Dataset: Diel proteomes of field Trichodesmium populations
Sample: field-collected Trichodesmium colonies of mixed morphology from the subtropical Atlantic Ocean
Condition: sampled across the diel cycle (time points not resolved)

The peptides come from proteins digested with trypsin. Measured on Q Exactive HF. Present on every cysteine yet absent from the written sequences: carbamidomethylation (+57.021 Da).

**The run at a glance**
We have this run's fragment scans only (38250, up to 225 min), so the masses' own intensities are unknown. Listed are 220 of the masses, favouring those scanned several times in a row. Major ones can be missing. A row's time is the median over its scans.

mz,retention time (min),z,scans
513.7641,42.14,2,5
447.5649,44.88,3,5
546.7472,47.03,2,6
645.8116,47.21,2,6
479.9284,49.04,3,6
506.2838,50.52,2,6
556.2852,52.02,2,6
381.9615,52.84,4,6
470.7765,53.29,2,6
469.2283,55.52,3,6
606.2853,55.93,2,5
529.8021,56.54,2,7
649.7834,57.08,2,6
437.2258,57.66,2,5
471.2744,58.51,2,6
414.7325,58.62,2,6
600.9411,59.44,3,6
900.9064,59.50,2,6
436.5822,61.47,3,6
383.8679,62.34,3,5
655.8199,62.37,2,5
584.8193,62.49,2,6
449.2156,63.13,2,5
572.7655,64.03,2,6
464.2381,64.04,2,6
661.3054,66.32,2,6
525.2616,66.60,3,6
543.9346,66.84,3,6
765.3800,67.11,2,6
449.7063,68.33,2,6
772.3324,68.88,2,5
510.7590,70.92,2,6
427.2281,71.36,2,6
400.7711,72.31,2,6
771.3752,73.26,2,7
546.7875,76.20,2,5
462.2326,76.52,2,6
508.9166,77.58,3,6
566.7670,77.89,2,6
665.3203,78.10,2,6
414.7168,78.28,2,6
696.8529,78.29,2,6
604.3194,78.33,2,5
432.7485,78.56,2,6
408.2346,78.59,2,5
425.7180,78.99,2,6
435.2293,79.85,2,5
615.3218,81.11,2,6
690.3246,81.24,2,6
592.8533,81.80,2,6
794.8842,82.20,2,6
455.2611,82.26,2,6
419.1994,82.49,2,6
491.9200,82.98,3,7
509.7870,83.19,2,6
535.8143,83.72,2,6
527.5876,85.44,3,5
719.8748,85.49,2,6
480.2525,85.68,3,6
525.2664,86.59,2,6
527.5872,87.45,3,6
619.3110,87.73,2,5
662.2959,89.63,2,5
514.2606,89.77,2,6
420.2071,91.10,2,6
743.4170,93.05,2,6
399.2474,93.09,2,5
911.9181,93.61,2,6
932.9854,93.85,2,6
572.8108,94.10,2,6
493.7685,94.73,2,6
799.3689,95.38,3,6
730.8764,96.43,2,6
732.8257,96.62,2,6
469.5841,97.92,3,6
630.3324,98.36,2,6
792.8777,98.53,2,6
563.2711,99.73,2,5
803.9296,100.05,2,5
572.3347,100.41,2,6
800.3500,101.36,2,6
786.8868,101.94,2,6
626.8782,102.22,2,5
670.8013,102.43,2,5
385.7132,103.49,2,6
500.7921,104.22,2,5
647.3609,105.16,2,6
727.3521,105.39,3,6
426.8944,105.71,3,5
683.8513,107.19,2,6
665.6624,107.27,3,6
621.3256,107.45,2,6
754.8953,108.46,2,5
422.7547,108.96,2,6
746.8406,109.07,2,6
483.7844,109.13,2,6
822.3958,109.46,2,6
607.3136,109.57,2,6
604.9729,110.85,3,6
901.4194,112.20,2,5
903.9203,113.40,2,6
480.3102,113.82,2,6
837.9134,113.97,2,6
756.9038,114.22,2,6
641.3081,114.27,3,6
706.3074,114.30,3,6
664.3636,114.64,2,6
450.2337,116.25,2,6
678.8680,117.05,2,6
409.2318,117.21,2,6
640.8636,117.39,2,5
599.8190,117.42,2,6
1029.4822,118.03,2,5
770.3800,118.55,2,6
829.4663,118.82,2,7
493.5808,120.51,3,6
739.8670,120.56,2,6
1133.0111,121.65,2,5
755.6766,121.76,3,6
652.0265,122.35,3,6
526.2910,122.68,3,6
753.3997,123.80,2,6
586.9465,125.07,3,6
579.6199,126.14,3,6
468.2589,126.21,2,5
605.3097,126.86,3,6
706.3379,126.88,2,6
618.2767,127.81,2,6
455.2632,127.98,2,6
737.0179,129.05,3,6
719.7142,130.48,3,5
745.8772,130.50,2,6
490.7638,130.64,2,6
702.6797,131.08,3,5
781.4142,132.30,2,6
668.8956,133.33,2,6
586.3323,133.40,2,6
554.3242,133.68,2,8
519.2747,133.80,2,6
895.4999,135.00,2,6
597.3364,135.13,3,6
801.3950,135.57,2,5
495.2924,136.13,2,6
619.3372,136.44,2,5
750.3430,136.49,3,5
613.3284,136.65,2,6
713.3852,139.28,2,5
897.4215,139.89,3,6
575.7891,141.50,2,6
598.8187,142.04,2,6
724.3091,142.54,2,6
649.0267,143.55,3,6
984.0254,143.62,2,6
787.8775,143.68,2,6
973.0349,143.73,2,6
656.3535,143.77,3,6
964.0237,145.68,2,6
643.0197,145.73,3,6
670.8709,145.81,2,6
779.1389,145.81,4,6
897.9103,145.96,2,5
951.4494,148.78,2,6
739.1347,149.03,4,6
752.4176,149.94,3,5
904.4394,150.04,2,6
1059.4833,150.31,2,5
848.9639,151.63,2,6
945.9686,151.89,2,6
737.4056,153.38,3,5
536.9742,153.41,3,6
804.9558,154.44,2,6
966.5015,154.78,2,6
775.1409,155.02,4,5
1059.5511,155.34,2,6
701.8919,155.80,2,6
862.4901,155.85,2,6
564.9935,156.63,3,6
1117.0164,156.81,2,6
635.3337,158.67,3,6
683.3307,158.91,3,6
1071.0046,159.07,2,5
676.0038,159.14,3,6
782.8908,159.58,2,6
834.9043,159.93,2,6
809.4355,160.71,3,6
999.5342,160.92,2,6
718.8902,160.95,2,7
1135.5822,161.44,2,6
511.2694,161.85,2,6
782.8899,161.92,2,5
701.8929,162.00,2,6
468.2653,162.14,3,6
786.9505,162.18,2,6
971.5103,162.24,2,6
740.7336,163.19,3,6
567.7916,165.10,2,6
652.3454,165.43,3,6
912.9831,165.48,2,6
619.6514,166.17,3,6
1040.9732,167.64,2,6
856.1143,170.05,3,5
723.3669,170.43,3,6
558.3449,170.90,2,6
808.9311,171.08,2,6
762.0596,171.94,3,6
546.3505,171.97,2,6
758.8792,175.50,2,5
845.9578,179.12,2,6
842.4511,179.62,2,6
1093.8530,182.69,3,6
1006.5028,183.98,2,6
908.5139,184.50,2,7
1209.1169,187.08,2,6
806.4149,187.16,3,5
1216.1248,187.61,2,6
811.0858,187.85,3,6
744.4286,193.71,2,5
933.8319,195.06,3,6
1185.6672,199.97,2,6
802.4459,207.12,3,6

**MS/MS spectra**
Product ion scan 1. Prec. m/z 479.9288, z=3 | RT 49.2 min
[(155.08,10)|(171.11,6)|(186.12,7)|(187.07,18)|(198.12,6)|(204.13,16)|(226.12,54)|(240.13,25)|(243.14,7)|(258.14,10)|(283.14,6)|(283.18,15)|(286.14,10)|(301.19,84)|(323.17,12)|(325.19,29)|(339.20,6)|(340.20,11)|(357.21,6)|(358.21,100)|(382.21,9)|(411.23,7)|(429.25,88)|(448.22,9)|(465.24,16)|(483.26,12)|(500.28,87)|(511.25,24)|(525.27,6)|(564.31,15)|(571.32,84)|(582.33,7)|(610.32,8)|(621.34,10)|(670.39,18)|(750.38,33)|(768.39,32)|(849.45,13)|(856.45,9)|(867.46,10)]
Peak labels: 204.13 y2 | 301.19 y3 | 358.21 y4 | 429.25 y5 | 500.28 y6 | 571.32 y7 | 670.39 y8 | 856.45 y10 | 258.14 b2 | 483.26 b4 | 582.33 b5 | 768.39 b7 | 867.46 b8 | 186.12 y2-H2O | 283.18 y3-H2O | 340.20 y4-H2O | 240.13 b2-H2O | 465.24 b4-H2O | 564.31 b5-H2O | 621.34 b6-H2O | 750.38 b7-H2O | 849.45 b8-H2O | 155.08 internal-GP | 171.11 internal-VA | 187.07 internal-GE | 198.12 internal-PQ-CO | 226.12 internal-PQ | 283.14 internal-AGPG | 286.14 internal-VGE | 325.19 internal-PQV | 382.21 internal-PQVG | 511.25 internal-PQVGE | 610.32 internal-PQVGEV
Plausible peptides: {"EKPQVGEVAAAGPGK": "99%"}

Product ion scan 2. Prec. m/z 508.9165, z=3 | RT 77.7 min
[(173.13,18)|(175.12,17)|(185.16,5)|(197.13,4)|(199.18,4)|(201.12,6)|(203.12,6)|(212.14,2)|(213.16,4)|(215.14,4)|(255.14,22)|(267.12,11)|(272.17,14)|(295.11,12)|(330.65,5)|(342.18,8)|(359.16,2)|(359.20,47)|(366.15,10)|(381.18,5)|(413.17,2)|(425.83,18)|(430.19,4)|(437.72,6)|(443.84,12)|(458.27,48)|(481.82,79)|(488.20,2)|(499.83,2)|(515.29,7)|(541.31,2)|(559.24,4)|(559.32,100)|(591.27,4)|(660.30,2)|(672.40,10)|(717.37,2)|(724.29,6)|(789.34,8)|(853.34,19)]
Peak labels: 175.12 y1 | 272.17 y2 | 359.20 y3 | 458.27 y4 | 559.32 y5 | 672.40 y6 | 295.11 b2 | 366.15 b3 | 724.29 b6 | 853.34 b7 | 255.14 y2-NH3 | 342.18 y3-NH3 | 541.31 y5-H2O | 660.30 b6-CH4SO | 789.34 b7-CH4SO | 267.12 a2 | 173.13 internal-TV-CO | 197.13 internal-IT-H2O | 201.12 internal-TV | 215.14 internal-IT | 359.16 internal-KDN(deam) | 430.19 internal-AKDN(deam) | 488.20 internal-KDN(deam)E
Plausible peptides: {"M(ox)FAKDN(deam)EITVSPR": "95%"}

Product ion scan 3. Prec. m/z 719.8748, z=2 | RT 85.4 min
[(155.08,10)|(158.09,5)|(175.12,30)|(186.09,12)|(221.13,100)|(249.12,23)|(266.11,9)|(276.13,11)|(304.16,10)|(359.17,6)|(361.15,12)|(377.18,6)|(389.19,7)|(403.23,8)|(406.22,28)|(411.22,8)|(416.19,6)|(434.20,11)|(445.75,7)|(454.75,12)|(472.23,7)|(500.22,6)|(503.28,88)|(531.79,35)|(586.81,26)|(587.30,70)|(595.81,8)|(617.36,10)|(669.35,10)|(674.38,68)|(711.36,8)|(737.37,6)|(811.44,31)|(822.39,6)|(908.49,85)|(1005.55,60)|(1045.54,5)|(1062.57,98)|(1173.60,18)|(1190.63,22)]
Peak labels: 175.12 y1 | 304.16 y2 | 403.23 y3 | 617.36 y5 | 674.38 y6 | 811.44 y7 | 406.22 y7++ | 908.49 y8 | 454.75 y8++ | 1005.55 y9 | 503.28 y9++ | 1062.57 y10 | 531.79 y10++ | 1190.63 y11 | 595.81 y11++ | 669.35 y12++ | 249.12 b2 | 377.18 b3 | 434.20 b4 | 822.39 b8 | 158.09 y1-NH3 | 445.75 y8-H2O++ | 1045.54 y10-NH3 | 1173.60 y11-NH3 | 586.81 y11-H2O++ | 587.30 y11-NH3++ | 359.17 b3-H2O | 416.19 b4-H2O | 221.13 a2 | 711.36 precursor-NH3++ | 155.08 internal-GP | 186.09 internal-QG | 276.13 internal-FQ | 389.19 internal-GPPH
Plausible peptides: {"TFQGPPHGITVER": "99%"}

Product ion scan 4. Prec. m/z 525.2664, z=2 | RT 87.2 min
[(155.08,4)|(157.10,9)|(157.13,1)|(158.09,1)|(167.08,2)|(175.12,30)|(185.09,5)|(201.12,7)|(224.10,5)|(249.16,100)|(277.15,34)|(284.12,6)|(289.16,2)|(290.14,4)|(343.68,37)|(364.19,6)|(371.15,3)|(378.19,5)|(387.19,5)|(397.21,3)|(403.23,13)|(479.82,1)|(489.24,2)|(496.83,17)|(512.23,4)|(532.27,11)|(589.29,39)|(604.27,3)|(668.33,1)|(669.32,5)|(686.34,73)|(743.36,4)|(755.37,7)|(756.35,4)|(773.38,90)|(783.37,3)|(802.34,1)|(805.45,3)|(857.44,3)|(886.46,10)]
Peak labels: 175.12 y1 | 290.14 y2 | 403.23 y3 | 532.27 y4 | 589.29 y5 | 686.34 y6 | 343.68 y6++ | 773.38 y7 | 387.19 y7++ | 886.46 y8 | 277.15 b2 | 364.19 b3 | 158.09 y1-NH3 | 668.33 y6-H2O | 669.32 y6-NH3 | 755.37 y7-H2O | 756.35 y7-NH3 | 378.19 y7-H2O++ | 249.16 a2 | 155.08 internal-PG | 157.10 internal-SP-CO | 167.08 internal-SP-H2O | 185.09 internal-SP | 201.12 internal-LS | 284.12 internal-PGE | 371.15 internal-SPGE | 397.21 internal-PGEL | 512.23 internal-PGELD
Plausible peptides: {"YLSPGELDR": "99%"}

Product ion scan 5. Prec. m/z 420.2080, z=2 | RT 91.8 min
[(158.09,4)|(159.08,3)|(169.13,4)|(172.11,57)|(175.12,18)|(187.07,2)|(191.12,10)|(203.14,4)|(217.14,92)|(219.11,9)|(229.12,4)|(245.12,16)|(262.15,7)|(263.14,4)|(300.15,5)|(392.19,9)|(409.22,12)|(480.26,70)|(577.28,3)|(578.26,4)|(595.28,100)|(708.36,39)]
Peak labels: 175.12 y1 | 262.15 y2 | 409.22 y3 | 480.26 y4 | 595.28 y5 | 708.36 y6 | 578.26 b5 | 158.09 y1-NH3 | 245.12 y2-NH3 | 392.19 y3-NH3 | 217.14 a2 | 159.08 internal-DA-CO | 187.07 internal-DA | 191.12 internal-AF-CO | 219.11 internal-AF | 229.12 internal-LD | 300.15 internal-LDA
Plausible peptides: {"MLDAFSR": "99%"}

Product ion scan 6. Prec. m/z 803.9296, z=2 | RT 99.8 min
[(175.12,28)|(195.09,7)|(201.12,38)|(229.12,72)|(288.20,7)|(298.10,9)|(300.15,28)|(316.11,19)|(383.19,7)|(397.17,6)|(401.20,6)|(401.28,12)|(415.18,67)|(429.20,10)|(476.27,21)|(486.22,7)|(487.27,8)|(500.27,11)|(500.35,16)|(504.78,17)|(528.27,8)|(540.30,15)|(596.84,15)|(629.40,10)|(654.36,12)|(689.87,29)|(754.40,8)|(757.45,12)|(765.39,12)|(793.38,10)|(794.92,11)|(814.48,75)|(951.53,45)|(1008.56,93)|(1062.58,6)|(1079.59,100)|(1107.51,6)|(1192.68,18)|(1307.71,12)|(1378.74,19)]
Peak labels: 175.12 y1 | 288.20 y2 | 401.28 y3 | 500.35 y4 | 629.40 y5 | 757.45 y6 | 814.48 y7 | 951.53 y8 | 476.27 y8++ | 1008.56 y9 | 504.78 y9++ | 1079.59 y10 | 540.30 y10++ | 1192.68 y11 | 596.84 y11++ | 1307.71 y12 | 654.36 y12++ | 1378.74 y13 | 689.87 y13++ | 754.40 y14++ | 229.12 b2 | 300.15 b3 | 415.18 b4 | 528.27 b5 | 793.38 b8 | 1107.51 b11 | 1062.58 y10-NH3 | 397.17 b4-H2O | 201.12 a2 | 500.27 a5 | 765.39 a8 | 794.92 precursor-H2O++ | 195.09 internal-GH | 298.10 internal-EAD-H2O | 316.11 internal-EAD | 429.20 internal-EADI
Plausible peptides: {"VEADIAGHGQEVLIR": "99%"}

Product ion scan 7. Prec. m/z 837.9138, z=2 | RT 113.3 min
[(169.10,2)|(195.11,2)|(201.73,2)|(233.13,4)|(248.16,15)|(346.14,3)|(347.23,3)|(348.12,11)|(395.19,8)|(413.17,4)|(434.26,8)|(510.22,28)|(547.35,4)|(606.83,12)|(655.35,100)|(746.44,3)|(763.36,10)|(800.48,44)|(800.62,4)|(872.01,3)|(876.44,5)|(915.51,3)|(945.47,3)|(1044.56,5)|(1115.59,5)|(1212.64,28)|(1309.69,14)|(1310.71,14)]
Peak labels: 248.16 y2 | 347.23 y3 | 434.26 y4 | 547.35 y5 | 800.48 y8 | 915.51 y9 | 1044.56 y10 | 1115.59 y11 | 1212.64 y12 | 606.83 y12++ | 1309.69 y13 | 655.35 y13++ | 348.12 b3-H2O | 169.10 internal-PA | 195.11 internal-PP | 395.19 internal-PPAE | 413.17 internal-PAED | 510.22 internal-PPAED
Plausible peptides: {"DSYPPAEDPGVLSVTK": "99%"}

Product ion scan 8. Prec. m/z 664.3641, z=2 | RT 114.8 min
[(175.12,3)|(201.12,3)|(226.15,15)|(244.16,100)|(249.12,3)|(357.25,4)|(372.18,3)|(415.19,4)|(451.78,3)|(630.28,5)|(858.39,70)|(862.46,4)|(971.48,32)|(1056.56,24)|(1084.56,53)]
Peak labels: 244.16 y2 | 357.25 y3 | 415.19 b3 | 630.28 b6 | 372.18 b7++ | 858.39 b8 | 971.48 b9 | 1084.56 b10 | 226.15 y2-H2O | 1056.56 a10
Plausible peptides: {"REESGALDLLPK": "99%"}

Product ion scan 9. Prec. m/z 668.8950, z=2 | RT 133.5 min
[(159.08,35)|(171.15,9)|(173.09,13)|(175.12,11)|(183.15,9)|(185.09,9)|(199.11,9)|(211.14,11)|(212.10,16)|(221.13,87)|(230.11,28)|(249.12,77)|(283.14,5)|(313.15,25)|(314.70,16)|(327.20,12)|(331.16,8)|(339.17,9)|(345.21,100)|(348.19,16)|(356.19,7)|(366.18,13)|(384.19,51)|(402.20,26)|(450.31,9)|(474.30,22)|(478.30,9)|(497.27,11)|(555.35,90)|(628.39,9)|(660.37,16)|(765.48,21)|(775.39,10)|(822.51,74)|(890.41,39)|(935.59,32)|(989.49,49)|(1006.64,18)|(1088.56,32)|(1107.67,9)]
Peak labels: 345.21 y3 | 555.35 y5 | 765.48 y7 | 822.51 y8 | 935.59 y9 | 1006.64 y10 | 1107.67 y11 | 159.08 b2 | 230.11 b3 | 331.16 b4 | 402.20 b5 | 327.20 y3-H2O | 212.10 b3-H2O | 313.15 b4-H2O | 384.19 b5-H2O | 497.27 b6-H2O | 173.09 internal-AT | 183.15 internal-PI-CO | 199.11 internal-PT | 211.14 internal-PI
Plausible peptides: {"TGATAIGPIPLPTK": "99%"}

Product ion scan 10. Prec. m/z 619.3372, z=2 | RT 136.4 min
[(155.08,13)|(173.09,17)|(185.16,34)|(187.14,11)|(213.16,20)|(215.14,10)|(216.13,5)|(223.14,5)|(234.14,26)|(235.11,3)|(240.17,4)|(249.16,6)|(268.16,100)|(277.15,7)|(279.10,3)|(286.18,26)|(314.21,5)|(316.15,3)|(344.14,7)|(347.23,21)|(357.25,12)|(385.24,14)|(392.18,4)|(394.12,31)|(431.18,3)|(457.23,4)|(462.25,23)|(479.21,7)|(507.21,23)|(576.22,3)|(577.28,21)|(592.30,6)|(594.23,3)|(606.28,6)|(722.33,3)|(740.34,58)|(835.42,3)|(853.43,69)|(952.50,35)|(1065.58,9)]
Peak labels: 234.14 y2 | 347.23 y3 | 462.25 y4 | 577.28 y5 | 740.34 y6 | 853.43 y7 | 952.50 y8 | 1065.58 y9 | 173.09 b2 | 286.18 b3 | 385.24 b4 | 216.13 y2-H2O | 722.33 y6-H2O | 835.42 y7-H2O | 155.08 b2-H2O | 268.16 b3-H2O | 357.25 a4 | 185.16 internal-LV-CO | 187.14 internal-TL-CO | 213.16 internal-LV | 215.14 internal-TL | 249.16 internal-IY-CO | 277.15 internal-IY | 279.10 internal-YD | 314.21 internal-TLV | 316.15 internal-DLS | 344.14 internal-DDL | 392.18 internal-IYD | 394.12 internal-YDD | 431.18 internal-DDLS | 507.21 internal-IYDD
Plausible peptides: {"ATLVIYDDLSK": "99%"}

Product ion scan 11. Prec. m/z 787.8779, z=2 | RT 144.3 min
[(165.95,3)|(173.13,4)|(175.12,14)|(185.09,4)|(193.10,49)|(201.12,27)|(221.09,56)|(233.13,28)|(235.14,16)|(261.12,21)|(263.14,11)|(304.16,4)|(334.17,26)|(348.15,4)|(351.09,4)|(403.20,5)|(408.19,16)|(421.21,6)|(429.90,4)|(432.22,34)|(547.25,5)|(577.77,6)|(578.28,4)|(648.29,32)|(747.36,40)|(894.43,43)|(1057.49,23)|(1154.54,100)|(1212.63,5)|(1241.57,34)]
Peak labels: 175.12 y1 | 304.16 y2 | 432.22 y3 | 547.25 y4 | 648.29 y5 | 747.36 y6 | 894.43 y7 | 1057.49 y8 | 1154.54 y9 | 577.77 y9++ | 1241.57 y10 | 221.09 b2 | 334.17 b3 | 421.21 b4 | 403.20 b4-H2O | 193.10 a2 | 173.13 internal-LS-CO | 185.09 internal-SP | 201.12 internal-LS | 233.13 internal-PY-CO | 261.12 internal-PY | 348.15 internal-SPY | 408.19 internal-PYF
Plausible peptides: {"GYLSPYFVTDQER": "99%"}

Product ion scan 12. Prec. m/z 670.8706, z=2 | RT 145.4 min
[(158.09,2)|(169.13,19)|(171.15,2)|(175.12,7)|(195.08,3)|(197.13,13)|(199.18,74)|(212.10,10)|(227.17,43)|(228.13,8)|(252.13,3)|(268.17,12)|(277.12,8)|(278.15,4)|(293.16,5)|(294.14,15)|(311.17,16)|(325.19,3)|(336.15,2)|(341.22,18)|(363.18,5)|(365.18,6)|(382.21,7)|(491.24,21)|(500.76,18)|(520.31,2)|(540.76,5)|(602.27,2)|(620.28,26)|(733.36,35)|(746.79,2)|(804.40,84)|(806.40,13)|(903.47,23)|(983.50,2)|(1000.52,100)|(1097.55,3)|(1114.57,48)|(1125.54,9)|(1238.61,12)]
Peak labels: 175.12 y1 | 363.18 y3 | 491.24 y4 | 620.28 y5 | 733.36 y6 | 804.40 y7 | 903.47 y8 | 1000.52 y9 | 500.76 y9++ | 1114.57 y10 | 227.17 b2 | 341.22 b3 | 158.09 y1-NH3 | 602.27 y5-H2O | 983.50 y9-NH3 | 520.31 b5-NH3 | 199.18 a2 | 169.13 internal-PV-CO | 197.13 internal-PV | 212.10 internal-NP | 228.13 internal-IN | 268.17 internal-PVA | 311.17 internal-NPV | 325.19 internal-INP | 382.21 internal-NPVA
Plausible peptides: {"LINPVAIEQGMR": "99%"}

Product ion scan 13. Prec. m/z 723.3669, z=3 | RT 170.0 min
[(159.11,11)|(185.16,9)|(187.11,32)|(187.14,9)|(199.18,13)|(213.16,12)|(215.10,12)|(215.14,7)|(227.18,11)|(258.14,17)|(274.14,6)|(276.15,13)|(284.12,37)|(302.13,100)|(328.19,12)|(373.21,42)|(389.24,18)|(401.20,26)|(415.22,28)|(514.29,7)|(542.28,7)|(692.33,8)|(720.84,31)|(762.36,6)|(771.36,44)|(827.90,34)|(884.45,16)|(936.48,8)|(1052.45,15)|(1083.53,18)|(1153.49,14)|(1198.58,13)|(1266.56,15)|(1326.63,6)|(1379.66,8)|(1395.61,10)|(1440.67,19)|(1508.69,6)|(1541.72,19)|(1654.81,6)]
Peak labels: 276.15 y2 | 389.24 y3 | 936.48 y7 | 1083.53 y8 | 542.28 y8++ | 1198.58 y9 | 1326.63 y11 | 692.33 y12++ | 1440.67 y13 | 720.84 y13++ | 1541.72 y14 | 771.36 y14++ | 1654.81 y15 | 827.90 y15++ | 884.45 y16++ | 187.11 b2 | 302.13 b3 | 401.20 b4 | 514.29 b5 | 258.14 y2-H2O | 762.36 y14-H2O++ | 284.12 b3-H2O | 159.11 a2 | 274.14 a3 | 373.21 a4 | 185.16 internal-VI-CO | 187.14 internal-LT-CO | 199.18 internal-IL-CO | 213.16 internal-VI | 215.10 internal-DV | 215.14 internal-LT | 227.18 internal-IL | 328.19 internal-DVI | 415.22 internal-SDVI
Plausible peptides: {"VSDVILTGGGADFFREDLEK": "99%"}

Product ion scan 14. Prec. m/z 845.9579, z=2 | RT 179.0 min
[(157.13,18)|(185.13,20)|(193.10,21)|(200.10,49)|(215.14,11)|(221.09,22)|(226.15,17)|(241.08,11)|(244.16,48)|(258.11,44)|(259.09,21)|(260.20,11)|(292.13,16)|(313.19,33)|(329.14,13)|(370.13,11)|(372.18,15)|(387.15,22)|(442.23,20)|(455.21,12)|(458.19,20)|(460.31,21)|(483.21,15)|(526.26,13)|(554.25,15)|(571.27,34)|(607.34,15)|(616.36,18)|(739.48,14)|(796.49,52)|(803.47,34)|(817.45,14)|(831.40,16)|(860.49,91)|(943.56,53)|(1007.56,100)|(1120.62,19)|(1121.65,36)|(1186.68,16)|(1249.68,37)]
Peak labels: 260.20 y2 | 460.31 y4 | 607.34 y5 | 803.47 y7 | 860.49 y8 | 1007.56 y9 | 1120.62 y10 | 1249.68 y11 | 185.13 b2 | 313.19 b3 | 442.23 b4 | 571.27 b5 | 796.49 y8-CH4SO | 943.56 y9-CH4SO | 554.25 b5-NH3 | 157.13 a2 | 200.10 internal-AQ | 241.08 internal-EE-H2O | 258.11 internal-QE | 259.09 internal-EE | 329.14 internal-AQE | 372.18 internal-EEI | 387.15 internal-QEE | 458.19 internal-AQEE
Plausible peptides: {"IAQEEIFGPVM(ox)SIIK": "99%"}

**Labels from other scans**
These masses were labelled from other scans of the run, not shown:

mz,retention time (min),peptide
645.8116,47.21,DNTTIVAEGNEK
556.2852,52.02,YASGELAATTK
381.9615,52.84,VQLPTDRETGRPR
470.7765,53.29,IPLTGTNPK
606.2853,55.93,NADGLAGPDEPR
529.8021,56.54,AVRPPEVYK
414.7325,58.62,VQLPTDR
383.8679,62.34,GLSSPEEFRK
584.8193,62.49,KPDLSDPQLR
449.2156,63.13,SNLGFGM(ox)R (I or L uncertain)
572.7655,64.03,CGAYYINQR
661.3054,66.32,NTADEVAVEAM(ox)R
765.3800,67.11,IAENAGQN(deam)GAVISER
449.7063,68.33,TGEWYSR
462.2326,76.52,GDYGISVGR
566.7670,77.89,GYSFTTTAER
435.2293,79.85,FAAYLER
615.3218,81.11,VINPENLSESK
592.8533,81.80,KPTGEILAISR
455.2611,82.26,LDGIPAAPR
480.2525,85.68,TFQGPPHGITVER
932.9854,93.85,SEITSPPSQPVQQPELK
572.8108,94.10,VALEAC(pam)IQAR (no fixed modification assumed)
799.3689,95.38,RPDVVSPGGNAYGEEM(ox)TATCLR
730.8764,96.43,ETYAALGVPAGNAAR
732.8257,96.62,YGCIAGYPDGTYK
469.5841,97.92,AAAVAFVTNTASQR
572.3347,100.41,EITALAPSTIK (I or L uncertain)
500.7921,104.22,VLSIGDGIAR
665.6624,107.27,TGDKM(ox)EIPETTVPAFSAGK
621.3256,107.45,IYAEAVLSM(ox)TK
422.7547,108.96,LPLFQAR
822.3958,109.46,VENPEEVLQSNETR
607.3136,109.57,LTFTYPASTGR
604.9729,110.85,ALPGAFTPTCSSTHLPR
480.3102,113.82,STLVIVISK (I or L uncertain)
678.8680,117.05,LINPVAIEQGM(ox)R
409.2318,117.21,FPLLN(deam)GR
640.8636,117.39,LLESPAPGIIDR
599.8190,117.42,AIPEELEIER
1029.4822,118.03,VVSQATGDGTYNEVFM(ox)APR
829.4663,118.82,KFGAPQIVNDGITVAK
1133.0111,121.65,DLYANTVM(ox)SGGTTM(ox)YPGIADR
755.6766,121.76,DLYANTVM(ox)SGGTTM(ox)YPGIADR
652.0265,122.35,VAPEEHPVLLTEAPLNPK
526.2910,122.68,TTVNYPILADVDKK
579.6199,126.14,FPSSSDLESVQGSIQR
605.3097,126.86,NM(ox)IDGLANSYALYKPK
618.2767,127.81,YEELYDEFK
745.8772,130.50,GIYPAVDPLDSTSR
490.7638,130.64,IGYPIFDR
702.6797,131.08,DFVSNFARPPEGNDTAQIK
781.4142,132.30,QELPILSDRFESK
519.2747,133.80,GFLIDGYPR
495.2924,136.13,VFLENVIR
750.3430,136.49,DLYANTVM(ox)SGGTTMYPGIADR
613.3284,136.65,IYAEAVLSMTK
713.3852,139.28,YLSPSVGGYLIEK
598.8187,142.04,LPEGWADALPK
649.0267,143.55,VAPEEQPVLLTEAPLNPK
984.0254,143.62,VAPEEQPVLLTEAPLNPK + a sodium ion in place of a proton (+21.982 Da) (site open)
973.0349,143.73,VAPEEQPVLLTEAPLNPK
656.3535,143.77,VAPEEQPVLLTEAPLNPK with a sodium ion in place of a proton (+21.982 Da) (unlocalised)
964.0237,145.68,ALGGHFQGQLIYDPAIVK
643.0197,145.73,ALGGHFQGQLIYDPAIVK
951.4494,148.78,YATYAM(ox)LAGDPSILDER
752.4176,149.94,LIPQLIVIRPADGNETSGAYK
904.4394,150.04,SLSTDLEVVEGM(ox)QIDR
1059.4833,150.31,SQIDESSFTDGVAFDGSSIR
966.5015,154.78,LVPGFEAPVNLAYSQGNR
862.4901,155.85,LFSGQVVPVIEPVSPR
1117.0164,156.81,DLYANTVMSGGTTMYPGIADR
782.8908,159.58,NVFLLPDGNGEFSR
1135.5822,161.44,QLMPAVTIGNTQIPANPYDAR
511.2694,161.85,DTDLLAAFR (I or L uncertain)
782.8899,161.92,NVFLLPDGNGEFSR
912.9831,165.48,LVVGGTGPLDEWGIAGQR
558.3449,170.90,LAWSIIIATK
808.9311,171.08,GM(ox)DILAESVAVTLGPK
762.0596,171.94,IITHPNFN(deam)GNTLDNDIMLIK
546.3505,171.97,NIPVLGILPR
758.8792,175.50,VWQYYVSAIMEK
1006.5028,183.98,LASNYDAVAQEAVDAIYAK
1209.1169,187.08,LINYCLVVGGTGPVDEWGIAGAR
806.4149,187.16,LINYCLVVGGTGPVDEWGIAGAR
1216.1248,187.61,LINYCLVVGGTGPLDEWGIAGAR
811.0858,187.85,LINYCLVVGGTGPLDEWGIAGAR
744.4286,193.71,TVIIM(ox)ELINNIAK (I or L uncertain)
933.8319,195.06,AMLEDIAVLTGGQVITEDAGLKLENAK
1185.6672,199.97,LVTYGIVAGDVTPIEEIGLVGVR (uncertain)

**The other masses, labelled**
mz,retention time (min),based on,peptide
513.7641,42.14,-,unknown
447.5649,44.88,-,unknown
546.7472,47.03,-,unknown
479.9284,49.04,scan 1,EKPQVGEVAAAGPGK
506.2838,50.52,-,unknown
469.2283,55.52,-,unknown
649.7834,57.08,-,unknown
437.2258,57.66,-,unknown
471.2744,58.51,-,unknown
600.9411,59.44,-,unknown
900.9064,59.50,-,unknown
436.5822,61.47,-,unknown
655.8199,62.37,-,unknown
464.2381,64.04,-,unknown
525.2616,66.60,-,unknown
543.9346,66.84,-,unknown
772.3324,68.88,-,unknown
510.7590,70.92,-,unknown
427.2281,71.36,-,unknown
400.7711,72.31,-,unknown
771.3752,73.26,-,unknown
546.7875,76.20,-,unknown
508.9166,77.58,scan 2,M(ox)FAKDN(deam)EITVSPR
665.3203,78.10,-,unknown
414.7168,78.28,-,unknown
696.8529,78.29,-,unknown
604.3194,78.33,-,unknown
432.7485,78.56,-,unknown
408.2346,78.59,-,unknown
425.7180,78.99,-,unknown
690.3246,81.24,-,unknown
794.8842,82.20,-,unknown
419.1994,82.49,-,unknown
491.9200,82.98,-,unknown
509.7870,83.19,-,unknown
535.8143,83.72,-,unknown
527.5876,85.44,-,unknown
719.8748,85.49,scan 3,TFQGPPHGITVER
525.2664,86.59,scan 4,YLSPGELDR
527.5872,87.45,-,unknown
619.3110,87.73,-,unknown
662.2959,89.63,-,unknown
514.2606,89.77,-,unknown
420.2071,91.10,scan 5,MLDAFSR
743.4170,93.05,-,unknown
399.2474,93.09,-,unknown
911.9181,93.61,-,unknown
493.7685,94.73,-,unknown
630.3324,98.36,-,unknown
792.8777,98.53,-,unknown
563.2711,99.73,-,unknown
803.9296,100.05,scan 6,VEADIAGHGQEVLIR
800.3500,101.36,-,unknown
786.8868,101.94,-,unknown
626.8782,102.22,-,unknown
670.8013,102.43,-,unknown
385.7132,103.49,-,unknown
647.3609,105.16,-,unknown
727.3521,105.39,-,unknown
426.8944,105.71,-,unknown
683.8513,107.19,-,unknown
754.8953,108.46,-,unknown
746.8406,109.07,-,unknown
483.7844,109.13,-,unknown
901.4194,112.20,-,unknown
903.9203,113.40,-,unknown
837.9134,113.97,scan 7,DSYPPAEDPGVLSVTK
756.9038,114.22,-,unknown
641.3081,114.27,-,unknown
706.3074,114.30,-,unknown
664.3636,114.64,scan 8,REESGALDLLPK
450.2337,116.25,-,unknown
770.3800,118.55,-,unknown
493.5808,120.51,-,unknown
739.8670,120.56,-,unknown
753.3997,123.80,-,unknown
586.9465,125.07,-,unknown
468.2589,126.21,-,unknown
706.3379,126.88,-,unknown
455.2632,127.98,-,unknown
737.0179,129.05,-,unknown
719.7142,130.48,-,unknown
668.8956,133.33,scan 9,TGATAIGPIPLPTK
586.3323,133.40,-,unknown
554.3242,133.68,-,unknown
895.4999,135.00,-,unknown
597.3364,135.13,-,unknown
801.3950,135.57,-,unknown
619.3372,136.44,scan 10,ATLVIYDDLSK
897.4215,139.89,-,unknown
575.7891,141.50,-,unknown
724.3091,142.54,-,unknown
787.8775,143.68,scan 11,GYLSPYFVTDQER
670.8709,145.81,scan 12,LINPVAIEQGMR
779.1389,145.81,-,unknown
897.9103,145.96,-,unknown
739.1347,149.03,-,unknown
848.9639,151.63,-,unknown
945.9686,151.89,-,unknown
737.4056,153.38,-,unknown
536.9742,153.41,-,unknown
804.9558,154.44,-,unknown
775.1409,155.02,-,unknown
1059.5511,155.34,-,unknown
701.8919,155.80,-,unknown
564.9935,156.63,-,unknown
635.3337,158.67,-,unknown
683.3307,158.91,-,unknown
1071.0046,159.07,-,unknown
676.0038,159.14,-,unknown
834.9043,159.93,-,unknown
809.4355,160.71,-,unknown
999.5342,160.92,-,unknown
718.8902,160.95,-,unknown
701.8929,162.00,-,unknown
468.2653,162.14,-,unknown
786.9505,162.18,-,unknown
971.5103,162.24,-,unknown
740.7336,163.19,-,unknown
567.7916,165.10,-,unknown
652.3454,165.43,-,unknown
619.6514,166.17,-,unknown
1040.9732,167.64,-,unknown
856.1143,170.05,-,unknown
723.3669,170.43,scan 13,VSDVILTGGGADFFREDLEK
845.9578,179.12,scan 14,IAQEEIFGPVM(ox)SIIK
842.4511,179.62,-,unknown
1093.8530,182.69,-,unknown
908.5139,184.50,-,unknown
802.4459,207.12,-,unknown